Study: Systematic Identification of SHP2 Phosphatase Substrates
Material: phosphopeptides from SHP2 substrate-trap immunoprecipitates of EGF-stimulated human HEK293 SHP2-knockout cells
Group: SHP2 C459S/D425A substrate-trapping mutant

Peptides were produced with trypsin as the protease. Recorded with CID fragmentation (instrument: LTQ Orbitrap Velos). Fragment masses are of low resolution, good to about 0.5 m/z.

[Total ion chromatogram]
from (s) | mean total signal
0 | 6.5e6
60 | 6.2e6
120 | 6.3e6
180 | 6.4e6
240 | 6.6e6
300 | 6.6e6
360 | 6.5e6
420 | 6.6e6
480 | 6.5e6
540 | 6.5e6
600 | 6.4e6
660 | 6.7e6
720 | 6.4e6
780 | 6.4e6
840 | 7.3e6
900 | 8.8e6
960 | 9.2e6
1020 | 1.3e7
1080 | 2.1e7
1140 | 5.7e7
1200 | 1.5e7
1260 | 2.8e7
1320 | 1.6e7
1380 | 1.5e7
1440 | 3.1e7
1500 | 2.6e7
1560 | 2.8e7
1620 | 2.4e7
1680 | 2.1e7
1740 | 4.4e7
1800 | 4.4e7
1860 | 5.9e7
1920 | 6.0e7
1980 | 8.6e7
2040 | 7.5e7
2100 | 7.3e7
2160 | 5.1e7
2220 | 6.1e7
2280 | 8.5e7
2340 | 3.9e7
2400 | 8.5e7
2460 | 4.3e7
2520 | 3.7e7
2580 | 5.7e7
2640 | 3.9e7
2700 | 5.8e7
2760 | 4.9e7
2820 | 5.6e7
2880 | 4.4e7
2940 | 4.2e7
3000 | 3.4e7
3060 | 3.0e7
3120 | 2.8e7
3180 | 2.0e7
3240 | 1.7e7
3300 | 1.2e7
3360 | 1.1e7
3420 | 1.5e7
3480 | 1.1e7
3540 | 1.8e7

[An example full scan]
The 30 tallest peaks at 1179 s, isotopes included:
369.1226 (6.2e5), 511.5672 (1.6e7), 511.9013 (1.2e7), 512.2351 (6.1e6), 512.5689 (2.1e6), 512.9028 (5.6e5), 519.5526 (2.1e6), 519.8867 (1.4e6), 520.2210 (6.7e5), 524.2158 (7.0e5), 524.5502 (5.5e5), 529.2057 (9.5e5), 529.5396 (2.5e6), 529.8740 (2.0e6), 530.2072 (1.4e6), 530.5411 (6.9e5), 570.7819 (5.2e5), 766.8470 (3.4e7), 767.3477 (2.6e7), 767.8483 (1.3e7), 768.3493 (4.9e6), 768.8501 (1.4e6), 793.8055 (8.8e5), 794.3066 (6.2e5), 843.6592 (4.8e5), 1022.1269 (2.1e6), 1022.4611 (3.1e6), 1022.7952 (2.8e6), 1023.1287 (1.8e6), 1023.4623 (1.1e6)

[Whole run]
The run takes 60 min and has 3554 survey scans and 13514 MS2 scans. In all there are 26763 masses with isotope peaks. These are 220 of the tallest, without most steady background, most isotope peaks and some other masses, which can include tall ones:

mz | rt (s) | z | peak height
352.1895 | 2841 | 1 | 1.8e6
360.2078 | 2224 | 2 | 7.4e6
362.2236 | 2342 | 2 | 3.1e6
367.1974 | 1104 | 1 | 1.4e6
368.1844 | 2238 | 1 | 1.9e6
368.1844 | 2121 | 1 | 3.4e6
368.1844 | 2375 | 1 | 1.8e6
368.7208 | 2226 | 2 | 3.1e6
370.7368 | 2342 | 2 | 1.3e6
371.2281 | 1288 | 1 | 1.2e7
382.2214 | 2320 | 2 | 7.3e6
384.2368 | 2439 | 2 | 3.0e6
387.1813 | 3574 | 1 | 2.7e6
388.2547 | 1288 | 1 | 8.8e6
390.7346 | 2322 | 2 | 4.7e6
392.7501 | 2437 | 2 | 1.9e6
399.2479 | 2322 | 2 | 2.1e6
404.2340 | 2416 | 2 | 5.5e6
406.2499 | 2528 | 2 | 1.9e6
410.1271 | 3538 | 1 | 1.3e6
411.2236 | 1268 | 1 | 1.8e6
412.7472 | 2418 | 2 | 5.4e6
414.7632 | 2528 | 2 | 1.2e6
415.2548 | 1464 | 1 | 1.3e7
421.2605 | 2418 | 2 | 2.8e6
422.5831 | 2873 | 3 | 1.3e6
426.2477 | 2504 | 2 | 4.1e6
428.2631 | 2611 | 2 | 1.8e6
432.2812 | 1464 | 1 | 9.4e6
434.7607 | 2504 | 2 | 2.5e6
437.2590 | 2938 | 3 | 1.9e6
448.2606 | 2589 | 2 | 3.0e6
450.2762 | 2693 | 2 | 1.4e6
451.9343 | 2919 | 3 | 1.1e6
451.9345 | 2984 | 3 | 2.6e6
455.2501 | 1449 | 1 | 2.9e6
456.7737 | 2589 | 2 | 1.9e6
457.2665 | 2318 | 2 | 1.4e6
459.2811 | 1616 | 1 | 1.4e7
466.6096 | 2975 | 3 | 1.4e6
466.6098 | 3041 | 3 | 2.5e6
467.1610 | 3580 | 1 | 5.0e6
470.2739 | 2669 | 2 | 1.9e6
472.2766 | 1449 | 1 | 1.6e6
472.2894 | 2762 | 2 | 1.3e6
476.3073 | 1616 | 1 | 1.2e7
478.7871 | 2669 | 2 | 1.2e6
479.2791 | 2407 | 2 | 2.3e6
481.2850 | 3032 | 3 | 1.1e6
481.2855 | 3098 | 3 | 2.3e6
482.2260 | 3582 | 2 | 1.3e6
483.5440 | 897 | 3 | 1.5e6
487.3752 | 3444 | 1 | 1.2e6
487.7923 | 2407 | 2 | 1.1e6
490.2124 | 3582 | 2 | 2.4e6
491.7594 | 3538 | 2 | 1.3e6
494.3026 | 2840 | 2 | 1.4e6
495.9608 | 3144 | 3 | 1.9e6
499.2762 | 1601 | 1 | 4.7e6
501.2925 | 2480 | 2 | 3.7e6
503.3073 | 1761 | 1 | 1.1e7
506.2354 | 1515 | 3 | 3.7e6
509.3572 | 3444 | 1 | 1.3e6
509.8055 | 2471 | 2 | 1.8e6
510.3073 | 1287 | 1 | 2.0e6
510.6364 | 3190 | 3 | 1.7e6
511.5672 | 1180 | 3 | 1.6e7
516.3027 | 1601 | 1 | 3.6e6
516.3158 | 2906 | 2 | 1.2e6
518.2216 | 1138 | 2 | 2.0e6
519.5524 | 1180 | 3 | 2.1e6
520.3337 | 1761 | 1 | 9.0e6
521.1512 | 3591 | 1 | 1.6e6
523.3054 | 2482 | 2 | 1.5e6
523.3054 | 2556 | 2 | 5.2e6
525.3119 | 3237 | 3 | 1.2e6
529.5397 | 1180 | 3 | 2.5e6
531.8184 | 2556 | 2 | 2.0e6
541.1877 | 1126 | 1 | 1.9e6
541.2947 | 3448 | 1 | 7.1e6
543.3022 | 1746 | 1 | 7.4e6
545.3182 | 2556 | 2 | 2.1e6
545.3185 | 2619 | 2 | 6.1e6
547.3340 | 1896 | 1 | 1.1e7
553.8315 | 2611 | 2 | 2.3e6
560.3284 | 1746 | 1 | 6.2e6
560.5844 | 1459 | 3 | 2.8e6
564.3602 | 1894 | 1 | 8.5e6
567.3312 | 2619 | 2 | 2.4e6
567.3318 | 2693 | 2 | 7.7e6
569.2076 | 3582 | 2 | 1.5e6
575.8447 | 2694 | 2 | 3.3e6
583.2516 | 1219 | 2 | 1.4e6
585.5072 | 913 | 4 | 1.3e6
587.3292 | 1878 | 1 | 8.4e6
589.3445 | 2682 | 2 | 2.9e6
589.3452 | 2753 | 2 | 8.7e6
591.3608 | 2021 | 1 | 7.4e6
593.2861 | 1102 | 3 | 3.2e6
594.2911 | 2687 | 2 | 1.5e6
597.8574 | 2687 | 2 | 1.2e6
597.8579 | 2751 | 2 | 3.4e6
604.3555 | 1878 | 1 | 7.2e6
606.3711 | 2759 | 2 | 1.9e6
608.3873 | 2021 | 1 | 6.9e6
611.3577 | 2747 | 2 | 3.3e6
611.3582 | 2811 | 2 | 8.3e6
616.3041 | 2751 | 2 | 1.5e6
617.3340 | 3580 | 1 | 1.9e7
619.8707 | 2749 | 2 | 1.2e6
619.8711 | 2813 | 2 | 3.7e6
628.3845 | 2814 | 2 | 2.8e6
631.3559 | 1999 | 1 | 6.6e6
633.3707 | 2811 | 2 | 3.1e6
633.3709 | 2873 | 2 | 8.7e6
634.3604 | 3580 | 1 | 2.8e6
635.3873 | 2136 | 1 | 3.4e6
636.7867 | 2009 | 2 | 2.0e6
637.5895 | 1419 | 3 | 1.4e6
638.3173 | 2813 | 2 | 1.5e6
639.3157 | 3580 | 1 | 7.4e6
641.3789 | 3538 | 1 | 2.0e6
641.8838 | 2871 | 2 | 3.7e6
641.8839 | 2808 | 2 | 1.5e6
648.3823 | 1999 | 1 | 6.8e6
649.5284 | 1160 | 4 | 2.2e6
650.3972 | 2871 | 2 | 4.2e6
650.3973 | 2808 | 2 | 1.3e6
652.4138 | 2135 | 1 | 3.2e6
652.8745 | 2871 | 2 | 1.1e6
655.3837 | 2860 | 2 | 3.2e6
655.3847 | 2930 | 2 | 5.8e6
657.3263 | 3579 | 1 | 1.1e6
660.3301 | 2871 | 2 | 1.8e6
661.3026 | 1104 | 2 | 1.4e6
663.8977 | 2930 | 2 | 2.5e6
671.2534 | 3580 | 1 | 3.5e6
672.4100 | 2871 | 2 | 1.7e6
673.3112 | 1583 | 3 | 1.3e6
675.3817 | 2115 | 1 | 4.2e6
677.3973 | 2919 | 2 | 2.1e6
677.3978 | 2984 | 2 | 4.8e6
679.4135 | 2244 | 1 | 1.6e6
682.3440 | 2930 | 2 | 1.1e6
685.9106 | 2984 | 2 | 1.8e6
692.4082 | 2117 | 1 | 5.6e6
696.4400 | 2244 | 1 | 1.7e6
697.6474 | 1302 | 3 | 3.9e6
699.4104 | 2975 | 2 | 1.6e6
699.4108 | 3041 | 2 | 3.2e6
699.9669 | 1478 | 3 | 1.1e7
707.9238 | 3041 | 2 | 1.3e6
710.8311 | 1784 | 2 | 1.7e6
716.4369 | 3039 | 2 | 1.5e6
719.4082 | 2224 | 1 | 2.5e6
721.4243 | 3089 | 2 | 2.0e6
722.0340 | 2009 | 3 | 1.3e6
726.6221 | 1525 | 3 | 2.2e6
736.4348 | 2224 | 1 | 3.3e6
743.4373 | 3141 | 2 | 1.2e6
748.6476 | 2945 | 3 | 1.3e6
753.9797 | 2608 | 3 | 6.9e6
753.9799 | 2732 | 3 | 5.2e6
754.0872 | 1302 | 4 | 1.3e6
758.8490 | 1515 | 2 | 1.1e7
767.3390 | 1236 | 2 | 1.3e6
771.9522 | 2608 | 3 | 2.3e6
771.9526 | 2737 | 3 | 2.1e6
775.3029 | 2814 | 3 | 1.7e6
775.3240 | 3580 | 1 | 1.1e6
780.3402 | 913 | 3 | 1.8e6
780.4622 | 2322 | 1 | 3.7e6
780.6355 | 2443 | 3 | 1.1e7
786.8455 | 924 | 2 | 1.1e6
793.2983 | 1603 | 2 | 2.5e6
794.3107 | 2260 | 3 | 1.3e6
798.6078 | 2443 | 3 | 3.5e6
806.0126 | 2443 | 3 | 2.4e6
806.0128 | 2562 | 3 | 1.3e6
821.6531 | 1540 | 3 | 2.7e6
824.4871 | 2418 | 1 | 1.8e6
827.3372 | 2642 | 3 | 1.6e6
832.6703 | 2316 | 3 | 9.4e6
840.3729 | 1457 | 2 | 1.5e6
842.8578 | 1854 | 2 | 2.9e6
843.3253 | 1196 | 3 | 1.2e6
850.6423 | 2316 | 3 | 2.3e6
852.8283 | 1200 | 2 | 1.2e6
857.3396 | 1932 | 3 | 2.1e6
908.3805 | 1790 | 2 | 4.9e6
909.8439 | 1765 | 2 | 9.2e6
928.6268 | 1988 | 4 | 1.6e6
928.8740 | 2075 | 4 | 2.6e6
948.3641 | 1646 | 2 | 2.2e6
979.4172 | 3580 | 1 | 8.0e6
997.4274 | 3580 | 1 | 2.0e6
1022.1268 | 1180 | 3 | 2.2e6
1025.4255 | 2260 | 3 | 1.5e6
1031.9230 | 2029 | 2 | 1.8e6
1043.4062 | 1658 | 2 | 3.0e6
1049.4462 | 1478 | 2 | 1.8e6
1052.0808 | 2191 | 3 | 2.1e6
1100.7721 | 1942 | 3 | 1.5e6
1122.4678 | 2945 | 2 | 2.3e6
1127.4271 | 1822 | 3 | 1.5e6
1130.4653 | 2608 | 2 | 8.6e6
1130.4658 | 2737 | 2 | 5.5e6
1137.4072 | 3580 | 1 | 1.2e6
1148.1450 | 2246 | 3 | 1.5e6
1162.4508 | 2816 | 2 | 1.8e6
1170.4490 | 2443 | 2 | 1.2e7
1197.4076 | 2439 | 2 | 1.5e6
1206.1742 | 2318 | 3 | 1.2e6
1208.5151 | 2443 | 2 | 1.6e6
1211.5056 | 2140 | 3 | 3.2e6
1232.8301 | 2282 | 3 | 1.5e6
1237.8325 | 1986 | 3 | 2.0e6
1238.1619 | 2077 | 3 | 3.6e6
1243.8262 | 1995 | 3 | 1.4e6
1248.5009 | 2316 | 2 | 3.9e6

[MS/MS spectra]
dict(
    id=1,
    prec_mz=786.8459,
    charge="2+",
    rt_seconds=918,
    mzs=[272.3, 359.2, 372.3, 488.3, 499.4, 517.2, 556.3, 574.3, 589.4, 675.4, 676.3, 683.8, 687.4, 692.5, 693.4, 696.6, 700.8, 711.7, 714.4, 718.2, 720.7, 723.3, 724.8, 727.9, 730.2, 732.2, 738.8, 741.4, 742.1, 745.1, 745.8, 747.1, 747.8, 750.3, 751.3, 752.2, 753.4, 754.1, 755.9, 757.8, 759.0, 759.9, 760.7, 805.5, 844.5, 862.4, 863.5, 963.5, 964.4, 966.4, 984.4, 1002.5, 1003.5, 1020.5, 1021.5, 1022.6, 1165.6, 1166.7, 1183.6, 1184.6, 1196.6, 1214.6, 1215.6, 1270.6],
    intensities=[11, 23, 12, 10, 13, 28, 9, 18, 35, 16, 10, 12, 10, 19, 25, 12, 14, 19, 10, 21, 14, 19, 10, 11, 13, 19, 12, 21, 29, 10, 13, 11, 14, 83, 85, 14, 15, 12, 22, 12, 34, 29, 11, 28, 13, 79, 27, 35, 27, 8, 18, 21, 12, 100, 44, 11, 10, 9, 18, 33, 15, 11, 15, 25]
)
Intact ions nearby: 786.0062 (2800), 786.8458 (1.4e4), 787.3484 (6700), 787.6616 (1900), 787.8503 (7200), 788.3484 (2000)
Call: GGSTSYGTGSETESPR
Probability correct: 0.99
Alternative assignments: none
Interpreted peaks:
272.3	y2+
359.2	y3+
372.3	b5-H2O+
488.3	y4+
589.4	y5+
693.4	b8-H2O+
718.2	y6+
750.3	b9-H2O+
805.5	y7+
862.4	y8+
863.5	y8+ M+1
963.5	y9+
964.4	y9+ M+1
966.4	b11-H2O+
984.4	b11+
1020.5	y10+
1021.5	y10+ M+1
1165.6	y11-H2O+
1166.7	y11-H2O+ M+1
1183.6	y11+
1196.6	b13-H2O+
1214.6	b13+
1270.6	y12+

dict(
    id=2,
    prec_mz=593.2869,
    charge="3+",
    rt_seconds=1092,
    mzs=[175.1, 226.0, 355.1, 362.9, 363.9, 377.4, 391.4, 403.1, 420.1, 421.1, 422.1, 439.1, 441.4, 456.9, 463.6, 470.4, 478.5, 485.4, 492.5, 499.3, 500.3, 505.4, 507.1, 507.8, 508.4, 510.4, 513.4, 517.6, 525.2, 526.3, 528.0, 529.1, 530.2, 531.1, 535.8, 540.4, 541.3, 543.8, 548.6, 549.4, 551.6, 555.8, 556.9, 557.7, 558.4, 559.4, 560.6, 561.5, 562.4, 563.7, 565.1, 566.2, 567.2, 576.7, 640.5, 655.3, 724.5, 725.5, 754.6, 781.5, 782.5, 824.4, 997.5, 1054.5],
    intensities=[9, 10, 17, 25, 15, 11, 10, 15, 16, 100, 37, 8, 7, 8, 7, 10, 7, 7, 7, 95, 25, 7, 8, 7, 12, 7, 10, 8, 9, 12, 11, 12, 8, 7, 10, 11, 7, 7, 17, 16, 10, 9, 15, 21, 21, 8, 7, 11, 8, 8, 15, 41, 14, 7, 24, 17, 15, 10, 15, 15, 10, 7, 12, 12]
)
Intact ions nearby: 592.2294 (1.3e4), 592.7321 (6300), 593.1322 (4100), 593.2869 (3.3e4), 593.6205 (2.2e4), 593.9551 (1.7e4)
Call: APSRQDVY[+79.9663]GPQPQVR
Probability correct: 0.99
Alternative assignments: none
Interpreted peaks:
175.1	y1+
362.9	y6++
391.4	y7++
499.3	y4+
500.3	y4+ M+1
528.0	b9++
540.4	b5+
576.7	b10++
640.5	b11++
655.3	b6+
724.5	y6+
754.6	b7+
781.5	y7+
782.5	y7+ M+1
997.5	b8+
1054.5	b9+

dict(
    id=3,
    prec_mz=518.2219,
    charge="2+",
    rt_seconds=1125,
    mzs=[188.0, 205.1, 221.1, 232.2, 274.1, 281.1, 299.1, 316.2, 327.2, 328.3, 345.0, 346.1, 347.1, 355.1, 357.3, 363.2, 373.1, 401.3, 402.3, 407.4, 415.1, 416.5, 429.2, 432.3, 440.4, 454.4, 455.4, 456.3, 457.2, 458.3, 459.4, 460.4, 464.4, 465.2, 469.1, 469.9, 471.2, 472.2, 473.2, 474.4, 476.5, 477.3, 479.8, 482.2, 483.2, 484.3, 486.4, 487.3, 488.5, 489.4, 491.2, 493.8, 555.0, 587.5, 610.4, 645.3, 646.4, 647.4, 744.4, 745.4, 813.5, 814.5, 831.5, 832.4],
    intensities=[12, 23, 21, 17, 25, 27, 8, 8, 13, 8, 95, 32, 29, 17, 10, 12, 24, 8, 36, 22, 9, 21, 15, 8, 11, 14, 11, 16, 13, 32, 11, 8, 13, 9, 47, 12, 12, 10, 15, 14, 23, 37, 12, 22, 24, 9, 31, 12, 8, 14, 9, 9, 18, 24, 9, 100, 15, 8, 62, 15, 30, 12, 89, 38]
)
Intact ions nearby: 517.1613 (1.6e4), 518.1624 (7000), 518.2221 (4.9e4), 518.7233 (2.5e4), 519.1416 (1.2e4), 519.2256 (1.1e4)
Call: GM[+15.9949]SVY[+79.9663]GLGR
Probability correct: 0.95
Alternative assignments: none
Interpreted peaks:
205.1	b2+
232.2	y2+
274.1	b3-H2O+
402.3	y4+
645.3	y5+
646.4	y5+ M+1
744.4	y6+
745.4	y6+ M+1
831.5	y7+
832.4	y7+ M+1

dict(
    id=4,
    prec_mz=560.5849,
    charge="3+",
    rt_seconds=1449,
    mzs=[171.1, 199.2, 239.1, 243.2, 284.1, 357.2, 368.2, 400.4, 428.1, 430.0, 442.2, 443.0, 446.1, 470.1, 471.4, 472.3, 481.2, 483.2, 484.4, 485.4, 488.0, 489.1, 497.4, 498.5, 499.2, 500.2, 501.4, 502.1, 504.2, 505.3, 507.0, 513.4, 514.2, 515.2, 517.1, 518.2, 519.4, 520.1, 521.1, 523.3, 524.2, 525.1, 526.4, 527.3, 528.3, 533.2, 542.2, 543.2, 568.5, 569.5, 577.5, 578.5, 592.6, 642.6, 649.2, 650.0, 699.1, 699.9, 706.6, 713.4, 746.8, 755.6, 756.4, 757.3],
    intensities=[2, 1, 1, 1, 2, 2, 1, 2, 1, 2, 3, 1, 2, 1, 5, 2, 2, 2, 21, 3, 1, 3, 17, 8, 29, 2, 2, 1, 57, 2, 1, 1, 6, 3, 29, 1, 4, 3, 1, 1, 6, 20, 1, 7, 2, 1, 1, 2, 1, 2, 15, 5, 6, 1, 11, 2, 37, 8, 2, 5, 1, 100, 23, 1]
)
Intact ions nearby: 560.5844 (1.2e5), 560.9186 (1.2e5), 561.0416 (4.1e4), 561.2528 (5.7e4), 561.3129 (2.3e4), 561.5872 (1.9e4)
Call: AVLY[+79.9663]ADY[+79.9663]RAPGPAR
Probability correct: 0.99
Alternative assignments: none
Interpreted peaks:
171.1	b2+
484.4	y8++
497.4	y5+
504.2	y12+++
527.3	b4+
528.3	b4+ M+1
577.5	y10++
592.6	b9++
699.1	y11++
713.4	b6+
755.6	y12++

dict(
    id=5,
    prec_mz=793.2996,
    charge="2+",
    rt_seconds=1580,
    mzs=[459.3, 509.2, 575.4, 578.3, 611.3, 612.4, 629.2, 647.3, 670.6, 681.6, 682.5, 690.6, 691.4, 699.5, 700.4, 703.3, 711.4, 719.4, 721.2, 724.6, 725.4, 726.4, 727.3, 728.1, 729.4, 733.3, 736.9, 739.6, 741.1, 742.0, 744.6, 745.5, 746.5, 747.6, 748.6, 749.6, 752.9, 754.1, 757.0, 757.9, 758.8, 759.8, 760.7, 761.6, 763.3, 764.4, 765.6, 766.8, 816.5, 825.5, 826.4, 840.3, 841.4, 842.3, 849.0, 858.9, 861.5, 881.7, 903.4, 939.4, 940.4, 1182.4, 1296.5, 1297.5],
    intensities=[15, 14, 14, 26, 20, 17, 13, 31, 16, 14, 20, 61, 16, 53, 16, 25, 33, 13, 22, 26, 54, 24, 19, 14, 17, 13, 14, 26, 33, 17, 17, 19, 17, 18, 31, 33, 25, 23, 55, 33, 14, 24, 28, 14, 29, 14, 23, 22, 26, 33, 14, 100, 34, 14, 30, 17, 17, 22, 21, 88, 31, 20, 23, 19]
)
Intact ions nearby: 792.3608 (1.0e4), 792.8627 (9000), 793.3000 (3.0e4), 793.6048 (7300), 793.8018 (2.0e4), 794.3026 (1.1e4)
Call: STTNY[+79.9663]VDFY[+79.9663]STK
Probability correct: 0.85
Alternative assignments: STTNY[+79.9663]VDFYS[+79.9663]TK (0.10)
Interpreted peaks, taking the likeliest candidate:
578.3	y4+
629.2	b5-H2O+
647.3	b5+
699.5	y10++
725.4	y5+
726.4	y5+ M+1
729.4	b6-NH3+
840.3	y6+
841.4	y6+ M+1
861.5	b7+
939.4	y7+
940.4	y7+ M+1
1182.4	y8+
1296.5	y9+
1297.5	y9+ M+1

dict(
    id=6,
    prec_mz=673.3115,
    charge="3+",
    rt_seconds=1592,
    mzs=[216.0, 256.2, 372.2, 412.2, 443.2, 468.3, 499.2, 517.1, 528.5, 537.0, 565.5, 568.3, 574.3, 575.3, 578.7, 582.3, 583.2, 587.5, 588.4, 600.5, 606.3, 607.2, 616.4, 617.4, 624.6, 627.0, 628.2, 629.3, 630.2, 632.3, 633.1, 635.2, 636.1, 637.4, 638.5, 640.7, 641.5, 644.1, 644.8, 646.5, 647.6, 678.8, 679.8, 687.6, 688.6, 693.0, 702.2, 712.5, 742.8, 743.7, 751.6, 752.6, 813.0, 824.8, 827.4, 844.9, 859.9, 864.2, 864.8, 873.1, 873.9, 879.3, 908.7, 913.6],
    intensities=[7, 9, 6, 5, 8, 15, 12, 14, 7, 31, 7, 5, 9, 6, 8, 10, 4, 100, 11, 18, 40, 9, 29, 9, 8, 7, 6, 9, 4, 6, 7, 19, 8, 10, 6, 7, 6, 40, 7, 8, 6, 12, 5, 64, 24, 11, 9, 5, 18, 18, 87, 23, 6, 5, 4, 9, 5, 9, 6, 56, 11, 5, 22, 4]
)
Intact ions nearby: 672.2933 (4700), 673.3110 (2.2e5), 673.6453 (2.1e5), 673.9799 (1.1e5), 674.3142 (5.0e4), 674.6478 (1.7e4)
Call: DSAY[+79.9663]QSITHYRPVSASR
Probability correct: 0.98
Alternative assignments: none
Interpreted peaks:
256.2	b3-H2O+
468.3	y8++ or b11+++
499.2	b4-H2O+
517.1	b4+
537.0	y9++
587.5	y10++
606.3	y15+++
616.4	y6+
617.4	y6+ M+1
644.1	y11++
687.6	y12++
693.0	b11-H2O++
702.2	b11++
751.6	y13++
827.4	b7-H2O+
873.1	y14++
908.7	y15++

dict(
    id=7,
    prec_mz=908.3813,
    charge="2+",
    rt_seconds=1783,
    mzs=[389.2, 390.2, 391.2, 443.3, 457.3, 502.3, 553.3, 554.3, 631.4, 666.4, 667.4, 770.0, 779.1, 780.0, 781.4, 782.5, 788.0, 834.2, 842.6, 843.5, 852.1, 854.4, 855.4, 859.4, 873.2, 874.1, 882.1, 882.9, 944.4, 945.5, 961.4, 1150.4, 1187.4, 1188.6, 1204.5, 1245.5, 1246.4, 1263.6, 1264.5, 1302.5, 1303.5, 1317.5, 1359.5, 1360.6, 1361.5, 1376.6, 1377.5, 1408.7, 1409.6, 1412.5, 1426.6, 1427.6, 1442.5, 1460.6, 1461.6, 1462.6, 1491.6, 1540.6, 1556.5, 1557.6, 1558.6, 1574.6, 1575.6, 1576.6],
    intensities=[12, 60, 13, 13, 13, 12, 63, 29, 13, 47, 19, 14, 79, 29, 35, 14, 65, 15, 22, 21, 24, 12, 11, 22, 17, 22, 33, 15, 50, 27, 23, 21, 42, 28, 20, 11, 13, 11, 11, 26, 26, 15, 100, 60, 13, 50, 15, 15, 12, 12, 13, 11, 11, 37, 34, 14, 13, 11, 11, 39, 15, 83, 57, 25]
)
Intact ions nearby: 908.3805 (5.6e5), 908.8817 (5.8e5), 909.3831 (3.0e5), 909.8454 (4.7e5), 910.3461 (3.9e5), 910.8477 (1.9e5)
Call: IQNTGDY[+79.9663]YDLYGGEK
Probability correct: 0.99
Alternative assignments: none
Interpreted peaks:
390.2	y4+
457.3	b4+
553.3	y5+
554.3	y5+ M+1
666.4	y6+
667.4	y6+ M+1
781.4	y7+
782.5	y7+ M+1
788.0	y13++
852.1	y14++
854.4	b7-H2O+
944.4	y8+
945.5	y8+ M+1
1150.4	b9+
1187.4	y9+
1188.6	y9+ M+1
1245.5	b10-H2O+
1246.4	b10-NH3+
1263.6	b10+
1302.5	y10+
1303.5	y10+ M+1
1359.5	y11+
1360.6	y11+ M+1
1426.6	b11+
1427.6	b11+ M+1
1442.5	y12-H2O+
1460.6	y12+
1461.6	y12+ M+1
1540.6	b13+
1557.6	y13-NH3+
1558.6	y13-NH3+ M+1
1574.6	y13+
1575.6	y13+ M+1

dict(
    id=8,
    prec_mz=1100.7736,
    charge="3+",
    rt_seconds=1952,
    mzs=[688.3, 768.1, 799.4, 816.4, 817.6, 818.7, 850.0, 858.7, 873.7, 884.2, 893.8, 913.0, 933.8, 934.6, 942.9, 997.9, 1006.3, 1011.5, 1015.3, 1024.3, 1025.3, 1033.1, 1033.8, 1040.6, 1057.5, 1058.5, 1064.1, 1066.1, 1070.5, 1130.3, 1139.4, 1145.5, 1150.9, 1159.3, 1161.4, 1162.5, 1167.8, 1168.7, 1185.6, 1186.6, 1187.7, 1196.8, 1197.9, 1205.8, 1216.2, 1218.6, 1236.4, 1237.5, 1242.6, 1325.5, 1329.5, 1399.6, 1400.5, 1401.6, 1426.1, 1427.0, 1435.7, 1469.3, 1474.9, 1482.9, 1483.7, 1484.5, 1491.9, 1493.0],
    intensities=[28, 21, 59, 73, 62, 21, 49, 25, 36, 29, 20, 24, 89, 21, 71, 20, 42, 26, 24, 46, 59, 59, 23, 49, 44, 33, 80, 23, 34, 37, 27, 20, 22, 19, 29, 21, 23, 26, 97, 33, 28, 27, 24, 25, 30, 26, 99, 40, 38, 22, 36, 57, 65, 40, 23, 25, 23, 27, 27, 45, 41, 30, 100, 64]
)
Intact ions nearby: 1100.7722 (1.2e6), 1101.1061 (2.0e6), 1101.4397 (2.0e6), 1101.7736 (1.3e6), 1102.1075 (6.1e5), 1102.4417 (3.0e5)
Call: FPSGNQGGAGPSQGSGGGTGGSVYTEDNDDDLY[+79.9663]G
Probability correct: 0.55
Alternative assignments: FPSGNQGGAGPSQGSGGGTGGSVYT[+79.9663]EDNDDDLYG (0.30); another sequence or form (0.15)
Interpreted peaks, taking the likeliest candidate:
688.3	b7+
799.4	b9-NH3+
816.4	b9+
858.7	b21++
1006.3	y8+
1033.1	b24++
1057.5	b12+
1058.5	b12+ M+1
1185.6	b13+
1186.6	b13+ M+1
1196.8	b27-H2O++
1205.8	b27++
1236.4	y10+
1237.5	y10+ M+1
1242.6	b14+
1399.6	y11+
1426.1	b31-H2O++
1491.9	b32++

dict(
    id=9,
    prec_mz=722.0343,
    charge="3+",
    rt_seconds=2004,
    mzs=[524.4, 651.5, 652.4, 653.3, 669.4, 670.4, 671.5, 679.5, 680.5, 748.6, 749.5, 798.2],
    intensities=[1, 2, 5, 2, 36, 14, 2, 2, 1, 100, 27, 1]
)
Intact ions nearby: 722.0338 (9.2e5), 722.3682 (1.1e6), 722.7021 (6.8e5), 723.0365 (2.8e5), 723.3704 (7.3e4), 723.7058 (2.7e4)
Call: AQQELVPPQQQAS[+79.9663]PPQLPK
Probability correct: 0.60
Alternative assignments: another sequence or form (0.40)
Interpreted peaks:
652.4	b6-NH3+
653.3	b6-NH3+ M+1
669.4	b6+
670.4	b6+ M+1
748.6	y13++

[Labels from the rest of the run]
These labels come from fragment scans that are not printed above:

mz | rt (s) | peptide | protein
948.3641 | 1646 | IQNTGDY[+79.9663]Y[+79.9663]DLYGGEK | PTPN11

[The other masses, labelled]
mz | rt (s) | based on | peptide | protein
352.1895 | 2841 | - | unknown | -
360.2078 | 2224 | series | probably a PEG-type polymer or detergent, one of a series 44.026 Da apart in neutral mass | -
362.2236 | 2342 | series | probably a PEG-type polymer or detergent, one of a series 44.026 Da apart in neutral mass | -
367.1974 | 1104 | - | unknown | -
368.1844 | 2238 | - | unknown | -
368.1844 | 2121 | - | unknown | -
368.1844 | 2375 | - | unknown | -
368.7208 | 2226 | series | probably a PEG-type polymer or detergent, one of a series 44.026 Da apart in neutral mass | -
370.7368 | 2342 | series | probably a PEG-type polymer or detergent, one of a series 44.026 Da apart in neutral mass | -
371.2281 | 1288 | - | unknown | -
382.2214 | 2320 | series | probably a PEG-type polymer or detergent, one of a series 44.026 Da apart in neutral mass | -
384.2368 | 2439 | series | probably a PEG-type polymer or detergent, one of a series 44.026 Da apart in neutral mass | -
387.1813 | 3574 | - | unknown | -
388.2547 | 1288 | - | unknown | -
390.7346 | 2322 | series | probably a PEG-type polymer or detergent, one of a series 44.026 Da apart in neutral mass | -
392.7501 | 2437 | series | probably a PEG-type polymer or detergent, one of a series 44.026 Da apart in neutral mass | -
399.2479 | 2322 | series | probably a PEG-type polymer or detergent, one of a series 44.026 Da apart in neutral mass | -
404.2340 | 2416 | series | probably a PEG-type polymer or detergent, one of a series 44.026 Da apart in neutral mass | -
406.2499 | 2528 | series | probably a PEG-type polymer or detergent, one of a series 44.026 Da apart in neutral mass | -
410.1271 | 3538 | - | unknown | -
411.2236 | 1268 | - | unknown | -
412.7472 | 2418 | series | probably a PEG-type polymer or detergent, one of a series 44.026 Da apart in neutral mass | -
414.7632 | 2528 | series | probably a PEG-type polymer or detergent, one of a series 44.026 Da apart in neutral mass | -
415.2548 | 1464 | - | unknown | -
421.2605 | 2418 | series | probably a PEG-type polymer or detergent, one of a series 44.026 Da apart in neutral mass | -
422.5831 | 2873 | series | probably a PEG-type polymer or detergent, one of a series 44.026 Da apart in neutral mass | -
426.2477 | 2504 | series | probably a PEG-type polymer or detergent, one of a series 44.026 Da apart in neutral mass | -
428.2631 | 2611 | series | probably a PEG-type polymer or detergent, one of a series 44.026 Da apart in neutral mass | -
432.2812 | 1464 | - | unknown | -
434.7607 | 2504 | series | probably a PEG-type polymer or detergent, one of a series 44.026 Da apart in neutral mass | -
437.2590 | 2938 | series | probably a PEG-type polymer or detergent, one of a series 44.026 Da apart in neutral mass | -
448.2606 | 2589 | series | probably a PEG-type polymer or detergent, one of a series 44.026 Da apart in neutral mass | -
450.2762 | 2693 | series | probably a PEG-type polymer or detergent, one of a series 44.026 Da apart in neutral mass | -
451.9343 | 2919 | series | probably a PEG-type polymer or detergent, one of a series 44.026 Da apart in neutral mass | -
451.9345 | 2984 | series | probably a PEG-type polymer or detergent, one of a series 44.026 Da apart in neutral mass | -
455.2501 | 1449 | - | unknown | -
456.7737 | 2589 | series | probably a PEG-type polymer or detergent, one of a series 44.026 Da apart in neutral mass | -
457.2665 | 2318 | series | probably a PEG-type polymer or detergent, one of a series 44.026 Da apart in neutral mass | -
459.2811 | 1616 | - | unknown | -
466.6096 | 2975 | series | probably a PEG-type polymer or detergent, one of a series 44.026 Da apart in neutral mass | -
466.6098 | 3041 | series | probably a PEG-type polymer or detergent, one of a series 44.026 Da apart in neutral mass | -
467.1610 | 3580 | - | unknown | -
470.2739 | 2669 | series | probably a PEG-type polymer or detergent, one of a series 44.026 Da apart in neutral mass | -
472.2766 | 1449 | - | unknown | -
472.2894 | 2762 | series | probably a PEG-type polymer or detergent, one of a series 44.026 Da apart in neutral mass | -
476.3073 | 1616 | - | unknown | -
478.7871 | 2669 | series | probably a PEG-type polymer or detergent, one of a series 44.026 Da apart in neutral mass | -
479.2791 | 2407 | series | probably a PEG-type polymer or detergent, one of a series 44.026 Da apart in neutral mass | -
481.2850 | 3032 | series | probably a PEG-type polymer or detergent, one of a series 44.026 Da apart in neutral mass | -
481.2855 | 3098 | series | probably a PEG-type polymer or detergent, one of a series 44.026 Da apart in neutral mass | -
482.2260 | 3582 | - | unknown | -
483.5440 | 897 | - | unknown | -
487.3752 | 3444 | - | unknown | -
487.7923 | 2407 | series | probably a PEG-type polymer or detergent, one of a series 44.026 Da apart in neutral mass | -
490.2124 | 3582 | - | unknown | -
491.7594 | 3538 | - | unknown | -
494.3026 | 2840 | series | probably a PEG-type polymer or detergent, one of a series 44.026 Da apart in neutral mass | -
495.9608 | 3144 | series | probably a PEG-type polymer or detergent, one of a series 44.026 Da apart in neutral mass | -
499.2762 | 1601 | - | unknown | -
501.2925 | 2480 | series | probably a PEG-type polymer or detergent, one of a series 44.026 Da apart in neutral mass | -
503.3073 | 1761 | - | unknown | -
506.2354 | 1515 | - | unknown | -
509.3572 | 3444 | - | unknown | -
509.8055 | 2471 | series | probably a PEG-type polymer or detergent, one of a series 44.026 Da apart in neutral mass | -
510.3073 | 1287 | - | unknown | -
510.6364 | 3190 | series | probably a PEG-type polymer or detergent, one of a series 44.026 Da apart in neutral mass | -
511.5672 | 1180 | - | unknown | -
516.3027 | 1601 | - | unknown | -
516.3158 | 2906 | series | probably a PEG-type polymer or detergent, one of a series 44.026 Da apart in neutral mass | -
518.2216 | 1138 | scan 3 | GM[+15.9949]SVY[+79.9663]GLGR | CNN3
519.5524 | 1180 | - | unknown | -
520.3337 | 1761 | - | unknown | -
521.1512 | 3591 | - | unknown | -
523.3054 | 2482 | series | probably a PEG-type polymer or detergent, one of a series 44.026 Da apart in neutral mass | -
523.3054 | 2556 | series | probably a PEG-type polymer or detergent, one of a series 44.026 Da apart in neutral mass | -
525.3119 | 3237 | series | probably a PEG-type polymer or detergent, one of a series 44.026 Da apart in neutral mass | -
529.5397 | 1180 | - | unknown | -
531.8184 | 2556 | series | probably a PEG-type polymer or detergent, one of a series 44.026 Da apart in neutral mass | -
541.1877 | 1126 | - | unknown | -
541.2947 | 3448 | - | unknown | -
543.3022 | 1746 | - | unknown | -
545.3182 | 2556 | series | probably a PEG-type polymer or detergent, one of a series 44.026 Da apart in neutral mass | -
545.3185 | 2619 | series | probably a PEG-type polymer or detergent, one of a series 44.026 Da apart in neutral mass | -
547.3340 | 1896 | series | probably a PEG-type polymer or detergent, one of a series 44.026 Da apart in neutral mass | -
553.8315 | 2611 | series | probably a PEG-type polymer or detergent, one of a series 44.026 Da apart in neutral mass | -
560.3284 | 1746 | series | probably a PEG-type polymer or detergent, one of a series 44.026 Da apart in neutral mass | -
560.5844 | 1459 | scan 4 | AVLY[+79.9663]ADY[+79.9663]RAPGPAR | KIRREL1
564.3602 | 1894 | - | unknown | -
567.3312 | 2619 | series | probably a PEG-type polymer or detergent, one of a series 44.026 Da apart in neutral mass | -
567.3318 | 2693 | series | probably a PEG-type polymer or detergent, one of a series 44.026 Da apart in neutral mass | -
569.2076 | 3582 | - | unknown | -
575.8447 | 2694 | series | probably a PEG-type polymer or detergent, one of a series 44.026 Da apart in neutral mass | -
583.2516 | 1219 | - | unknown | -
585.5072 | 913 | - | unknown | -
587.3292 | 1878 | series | probably a PEG-type polymer or detergent, one of a series 44.026 Da apart in neutral mass | -
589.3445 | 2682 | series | probably a PEG-type polymer or detergent, one of a series 44.026 Da apart in neutral mass | -
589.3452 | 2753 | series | probably a PEG-type polymer or detergent, one of a series 44.026 Da apart in neutral mass | -
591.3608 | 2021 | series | probably a PEG-type polymer or detergent, one of a series 44.026 Da apart in neutral mass | -
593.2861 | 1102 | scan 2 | APSRQDVY[+79.9663]GPQPQVR | CTNND1
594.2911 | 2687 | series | probably a PEG-type polymer or detergent, one of a series 44.026 Da apart in neutral mass | -
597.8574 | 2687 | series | probably a PEG-type polymer or detergent, one of a series 44.026 Da apart in neutral mass | -
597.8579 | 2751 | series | probably a PEG-type polymer or detergent, one of a series 44.026 Da apart in neutral mass | -
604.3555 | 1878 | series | probably a PEG-type polymer or detergent, one of a series 44.026 Da apart in neutral mass | -
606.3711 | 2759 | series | probably a PEG-type polymer or detergent, one of a series 44.026 Da apart in neutral mass | -
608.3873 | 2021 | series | probably a PEG-type polymer or detergent, one of a series 44.026 Da apart in neutral mass | -
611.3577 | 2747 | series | probably a PEG-type polymer or detergent, one of a series 44.026 Da apart in neutral mass | -
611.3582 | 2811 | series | probably a PEG-type polymer or detergent, one of a series 44.026 Da apart in neutral mass | -
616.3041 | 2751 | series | probably a PEG-type polymer or detergent, one of a series 44.026 Da apart in neutral mass | -
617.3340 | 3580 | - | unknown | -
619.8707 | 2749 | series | probably a PEG-type polymer or detergent, one of a series 44.026 Da apart in neutral mass | -
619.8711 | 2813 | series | probably a PEG-type polymer or detergent, one of a series 44.026 Da apart in neutral mass | -
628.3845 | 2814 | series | probably a PEG-type polymer or detergent, one of a series 44.026 Da apart in neutral mass | -
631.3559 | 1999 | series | probably a PEG-type polymer or detergent, one of a series 44.026 Da apart in neutral mass | -
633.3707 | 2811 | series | probably a PEG-type polymer or detergent, one of a series 44.026 Da apart in neutral mass | -
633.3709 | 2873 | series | probably a PEG-type polymer or detergent, one of a series 44.026 Da apart in neutral mass | -
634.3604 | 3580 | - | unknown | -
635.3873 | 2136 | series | probably a PEG-type polymer or detergent, one of a series 44.026 Da apart in neutral mass | -
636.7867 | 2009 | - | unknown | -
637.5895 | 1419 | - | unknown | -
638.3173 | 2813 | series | probably a PEG-type polymer or detergent, one of a series 44.026 Da apart in neutral mass | -
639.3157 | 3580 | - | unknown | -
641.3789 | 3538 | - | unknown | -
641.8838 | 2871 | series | probably a PEG-type polymer or detergent, one of a series 44.026 Da apart in neutral mass | -
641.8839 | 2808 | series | probably a PEG-type polymer or detergent, one of a series 44.026 Da apart in neutral mass | -
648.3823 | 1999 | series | probably a PEG-type polymer or detergent, one of a series 44.026 Da apart in neutral mass | -
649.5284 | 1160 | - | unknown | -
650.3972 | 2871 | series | probably a PEG-type polymer or detergent, one of a series 44.026 Da apart in neutral mass | -
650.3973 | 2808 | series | probably a PEG-type polymer or detergent, one of a series 44.026 Da apart in neutral mass | -
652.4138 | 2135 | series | probably a PEG-type polymer or detergent, one of a series 44.026 Da apart in neutral mass | -
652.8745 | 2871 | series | probably a PEG-type polymer or detergent, one of a series 44.026 Da apart in neutral mass | -
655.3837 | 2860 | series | probably a PEG-type polymer or detergent, one of a series 44.026 Da apart in neutral mass | -
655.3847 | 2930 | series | probably a PEG-type polymer or detergent, one of a series 44.026 Da apart in neutral mass | -
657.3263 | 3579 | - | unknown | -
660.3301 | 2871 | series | probably a PEG-type polymer or detergent, one of a series 44.026 Da apart in neutral mass | -
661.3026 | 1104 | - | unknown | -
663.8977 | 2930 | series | probably a PEG-type polymer or detergent, one of a series 44.026 Da apart in neutral mass | -
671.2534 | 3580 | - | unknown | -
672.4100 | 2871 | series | probably a PEG-type polymer or detergent, one of a series 44.026 Da apart in neutral mass | -
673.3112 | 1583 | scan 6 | DSAY[+79.9663]QSITHYRPVSASR | EMD
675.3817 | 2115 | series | probably a PEG-type polymer or detergent, one of a series 44.026 Da apart in neutral mass | -
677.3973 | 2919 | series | probably a PEG-type polymer or detergent, one of a series 44.026 Da apart in neutral mass | -
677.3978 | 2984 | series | probably a PEG-type polymer or detergent, one of a series 44.026 Da apart in neutral mass | -
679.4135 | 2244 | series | probably a PEG-type polymer or detergent, one of a series 44.026 Da apart in neutral mass | -
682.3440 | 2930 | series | probably a PEG-type polymer or detergent, one of a series 44.026 Da apart in neutral mass | -
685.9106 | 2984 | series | probably a PEG-type polymer or detergent, one of a series 44.026 Da apart in neutral mass | -
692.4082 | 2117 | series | probably a PEG-type polymer or detergent, one of a series 44.026 Da apart in neutral mass | -
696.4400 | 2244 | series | probably a PEG-type polymer or detergent, one of a series 44.026 Da apart in neutral mass | -
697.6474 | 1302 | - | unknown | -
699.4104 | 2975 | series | probably a PEG-type polymer or detergent, one of a series 44.026 Da apart in neutral mass | -
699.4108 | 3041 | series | probably a PEG-type polymer or detergent, one of a series 44.026 Da apart in neutral mass | -
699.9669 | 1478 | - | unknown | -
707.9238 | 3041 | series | probably a PEG-type polymer or detergent, one of a series 44.026 Da apart in neutral mass | -
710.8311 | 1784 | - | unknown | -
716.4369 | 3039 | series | probably a PEG-type polymer or detergent, one of a series 44.026 Da apart in neutral mass | -
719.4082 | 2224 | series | probably a PEG-type polymer or detergent, one of a series 44.026 Da apart in neutral mass | -
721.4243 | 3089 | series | probably a PEG-type polymer or detergent, one of a series 44.026 Da apart in neutral mass | -
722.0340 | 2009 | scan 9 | AQQELVPPQQQAS[+79.9663]PPQLPK (uncertain) | SEC16A, if the peptide is right
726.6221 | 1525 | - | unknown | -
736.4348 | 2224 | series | probably a PEG-type polymer or detergent, one of a series 44.026 Da apart in neutral mass | -
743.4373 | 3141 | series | probably a PEG-type polymer or detergent, one of a series 44.026 Da apart in neutral mass | -
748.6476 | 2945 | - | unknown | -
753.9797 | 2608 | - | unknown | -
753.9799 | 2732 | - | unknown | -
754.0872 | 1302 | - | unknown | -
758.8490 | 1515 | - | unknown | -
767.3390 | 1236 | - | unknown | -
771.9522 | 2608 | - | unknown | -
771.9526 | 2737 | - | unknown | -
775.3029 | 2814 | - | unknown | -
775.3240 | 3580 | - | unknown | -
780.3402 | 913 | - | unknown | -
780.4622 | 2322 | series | probably a PEG-type polymer or detergent, one of a series 44.026 Da apart in neutral mass | -
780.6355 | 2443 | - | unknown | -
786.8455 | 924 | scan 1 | GGSTSYGTGSETESPR | FGA
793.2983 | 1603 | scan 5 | STTNY[+79.9663]VDFY[+79.9663]STK (site uncertain) | PKP4
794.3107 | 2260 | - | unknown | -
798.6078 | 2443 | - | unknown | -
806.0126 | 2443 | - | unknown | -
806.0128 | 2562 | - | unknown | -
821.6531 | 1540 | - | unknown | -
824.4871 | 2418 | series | probably a PEG-type polymer or detergent, one of a series 44.026 Da apart in neutral mass | -
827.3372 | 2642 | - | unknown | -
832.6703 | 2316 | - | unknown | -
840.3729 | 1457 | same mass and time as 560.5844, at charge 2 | AVLY[+79.9663]ADY[+79.9663]RAPGPAR | KIRREL1
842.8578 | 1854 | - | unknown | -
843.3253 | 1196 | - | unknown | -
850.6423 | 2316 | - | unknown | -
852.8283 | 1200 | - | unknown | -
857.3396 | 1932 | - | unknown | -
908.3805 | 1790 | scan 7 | IQNTGDY[+79.9663]YDLYGGEK | PTPN11
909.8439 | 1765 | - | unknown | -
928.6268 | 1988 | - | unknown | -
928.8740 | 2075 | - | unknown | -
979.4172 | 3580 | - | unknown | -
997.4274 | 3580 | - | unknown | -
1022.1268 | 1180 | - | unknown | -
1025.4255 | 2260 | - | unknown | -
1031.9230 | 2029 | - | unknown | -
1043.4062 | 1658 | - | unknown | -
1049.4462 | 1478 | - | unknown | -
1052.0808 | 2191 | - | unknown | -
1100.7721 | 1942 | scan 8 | FPSGNQGGAGPSQGSGGGTGGSVYTEDNDDDLY[+79.9663]G (site uncertain) | VCP
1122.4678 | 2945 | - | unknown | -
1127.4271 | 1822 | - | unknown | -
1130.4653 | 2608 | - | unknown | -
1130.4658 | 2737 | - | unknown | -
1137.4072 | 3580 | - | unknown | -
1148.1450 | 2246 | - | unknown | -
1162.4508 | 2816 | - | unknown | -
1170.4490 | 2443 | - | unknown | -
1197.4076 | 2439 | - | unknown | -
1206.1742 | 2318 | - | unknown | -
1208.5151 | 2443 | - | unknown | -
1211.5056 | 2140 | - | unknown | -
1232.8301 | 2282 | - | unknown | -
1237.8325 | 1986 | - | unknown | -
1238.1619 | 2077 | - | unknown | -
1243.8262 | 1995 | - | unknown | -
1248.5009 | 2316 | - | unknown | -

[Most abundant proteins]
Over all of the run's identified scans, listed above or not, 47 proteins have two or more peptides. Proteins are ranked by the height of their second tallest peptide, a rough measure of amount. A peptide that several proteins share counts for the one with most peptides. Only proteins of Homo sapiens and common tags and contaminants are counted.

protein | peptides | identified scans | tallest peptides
Tyrosine-protein phosphatase non-receptor type 11 (PTPN11, Q06124) | 11 | 37 | 3.4e7 4.9e6 1.8e5
Microtubule-associated protein 1B (MAP1B, P46821) | 38 | 89 | 3.2e6 9.4e5 6.4e5
Fibrinogen alpha chain (FGA, P02671) | 12 | 12 | 1.1e6 8.0e5 7.3e5
Protein transport protein Sec16A (SEC16A, O15027) | 11 | 15 | 1.3e6 6.9e5 8.5e4
Emerin (EMD, P50402) | 8 | 16 | 1.3e6 6.4e5 4.7e5
Myelin protein zero-like protein 1 (MPZL1, O95297) | 4 | 6 | 1.9e6 6.3e5 3.2e5
Catenin delta-1 (CTNND1, O60716) | 9 | 14 | 3.2e6 5.9e5 5.4e5
Actin, cytoplasmic 2 (ACTG1, P63261) | 10 | 11 | 8.2e5 5.0e5 3.6e5
Kin of IRRE-like protein 1 (KIRREL1, Q96J84) | 5 | 8 | 2.8e6 4.9e5 1.4e5
Plakophilin-4 (PKP4, Q99569) | 13 | 22 | 2.5e6 4.3e5 2.9e5
GRB2-associated-binding protein 1 (GAB1, Q13480) | 10 | 21 | 8.2e5 3.5e5 1.7e5
Fibrinogen gamma chain (FGG, P02679) | 4 | 5 | 3.9e5 3.1e5 8.3e4
Fibrinogen beta chain (FGB, P02675) | 5 | 6 | 4.7e5 2.9e5 1.3e5
Src substrate cortactin (CTTN, Q14247) | 7 | 8 | 6.0e5 2.0e5 8.9e4
Insulin receptor substrate 2 (IRS2, Q9Y4H2) | 15 | 35 | 6.0e5 1.7e5 1.2e5
Tight junction protein 1 (TJP1, Q07157) | 11 | 16 | 3.0e5 1.6e5 9.5e4
Tyrosine-protein phosphatase non-receptor type substrate 1 (SIRPA, P78324) | 5 | 6 | 5.5e5 1.5e5 1.2e5
Albumin (ALB, P02768) | 3 | 3 | 1.6e5 1.3e5 1.8e4
Breast cancer anti-estrogen resistance protein 1 (BCAR1, P56945) | 4 | 5 | 2.1e5 9.2e4 3.2e4
Transitional endoplasmic reticulum ATPase (VCP, P55072) | 3 | 12 | 1.5e6 6.7e4 2.7e4
Protease 1 (P15636, Achromobacter lyticus), a common contaminant | 3 | 3 | 3.1e5 5.2e4 1.9e4
Immunoglobulin heavy constant mu (IGHM, P01871) (or a close relative) | 3 | 4 | 8.4e4 4.8e4 3.7e4
Phosphatidylinositol 3-kinase regulatory subunit beta (PIK3R2, O00459) | 3 | 4 | 1.5e5 4.3e4 2.8e4
Eukaryotic translation initiation factor 3 subunit L (EIF3L, Q9Y262) | 2 | 4 | 1.4e5 4.0e4
HBS1-like protein (HBS1L, Q9Y450) | 2 | 3 | 6.3e5 3.8e4
Talin-1 (TLN1, Q9Y490) | 7 | 7 | 6.5e4 3.6e4 2.8e4
Filamin-A (FLNA, P21333) | 4 | 4 | 4.3e4 2.8e4 2.2e4
Caveolae-associated protein 2 (CAVIN2, O95810) | 2 | 2 | 2.9e4 2.8e4
LIM domain and actin-binding protein 1 (LIMA1, Q9UHB6) | 2 | 2 | 2.6e5 2.5e4
Tropomyosin alpha-4 chain (TPM4, P67936) | 2 | 2 | 3.7e4 2.5e4
Nexilin (NEXN, Q0ZGT2) | 2 | 2 | 1.1e5 2.5e4
Myosin-9 (MYH9, P35579) | 3 | 3 | 3.7e4 2.1e4 1.6e4
Apolipoprotein E (APOE, P02649) | 3 | 3 | 2.9e4 1.8e4 1.7e4
Alpha-2-macroglobulin (A2M, P01023) | 2 | 2 | 4.1e4 1.7e4
B-lymphocyte antigen CD19 (CD19, P15391) | 2 | 2 | 4.3e4 1.7e4
Insulin receptor substrate 1 (IRS1, P35568) | 4 | 7 | 4.0e4 1.6e4 0
Supervillin (SVIL, O95425) | 2 | 2 | 5.5e4 1.6e4
Plectin (PLEC, Q15149) | 4 | 6 | 0 0 0
Drebrin (DBN1, Q16643) | 3 | 6 | 0 0 0
GRB2-associated-binding protein 2 (GAB2, Q9UQC2) | 4 | 5 | 1.4e5 0 0
Calponin-3 (CNN3, Q15417) | 2 | 4 | 2.0e6 0
Fibroblast growth factor receptor substrate 2 (FRS2, Q8WU20) | 3 | 3 | 2.8e4 0 0
Cleavage and polyadenylation specificity factor subunit 7 (CPSF7, Q8N684) | 2 | 3 | 0 0
DNA-directed RNA polymerase II subunit RPB1 (POLR2A, P24928) | 2 | 2 | 0 0
Rho GTPase-activating protein 39 (ARHGAP39, Q9C0H5) | 2 | 2 | 1.5e4 0
Myosin phosphatase Rho-interacting protein (MPRIP, Q6WCQ1) | 2 | 2 | 2.6e4 0
DNA-directed RNA polymerase II subunit GRINL1A (POLR2M, P0CAP2) | 2 | 2 | 1.7e5 0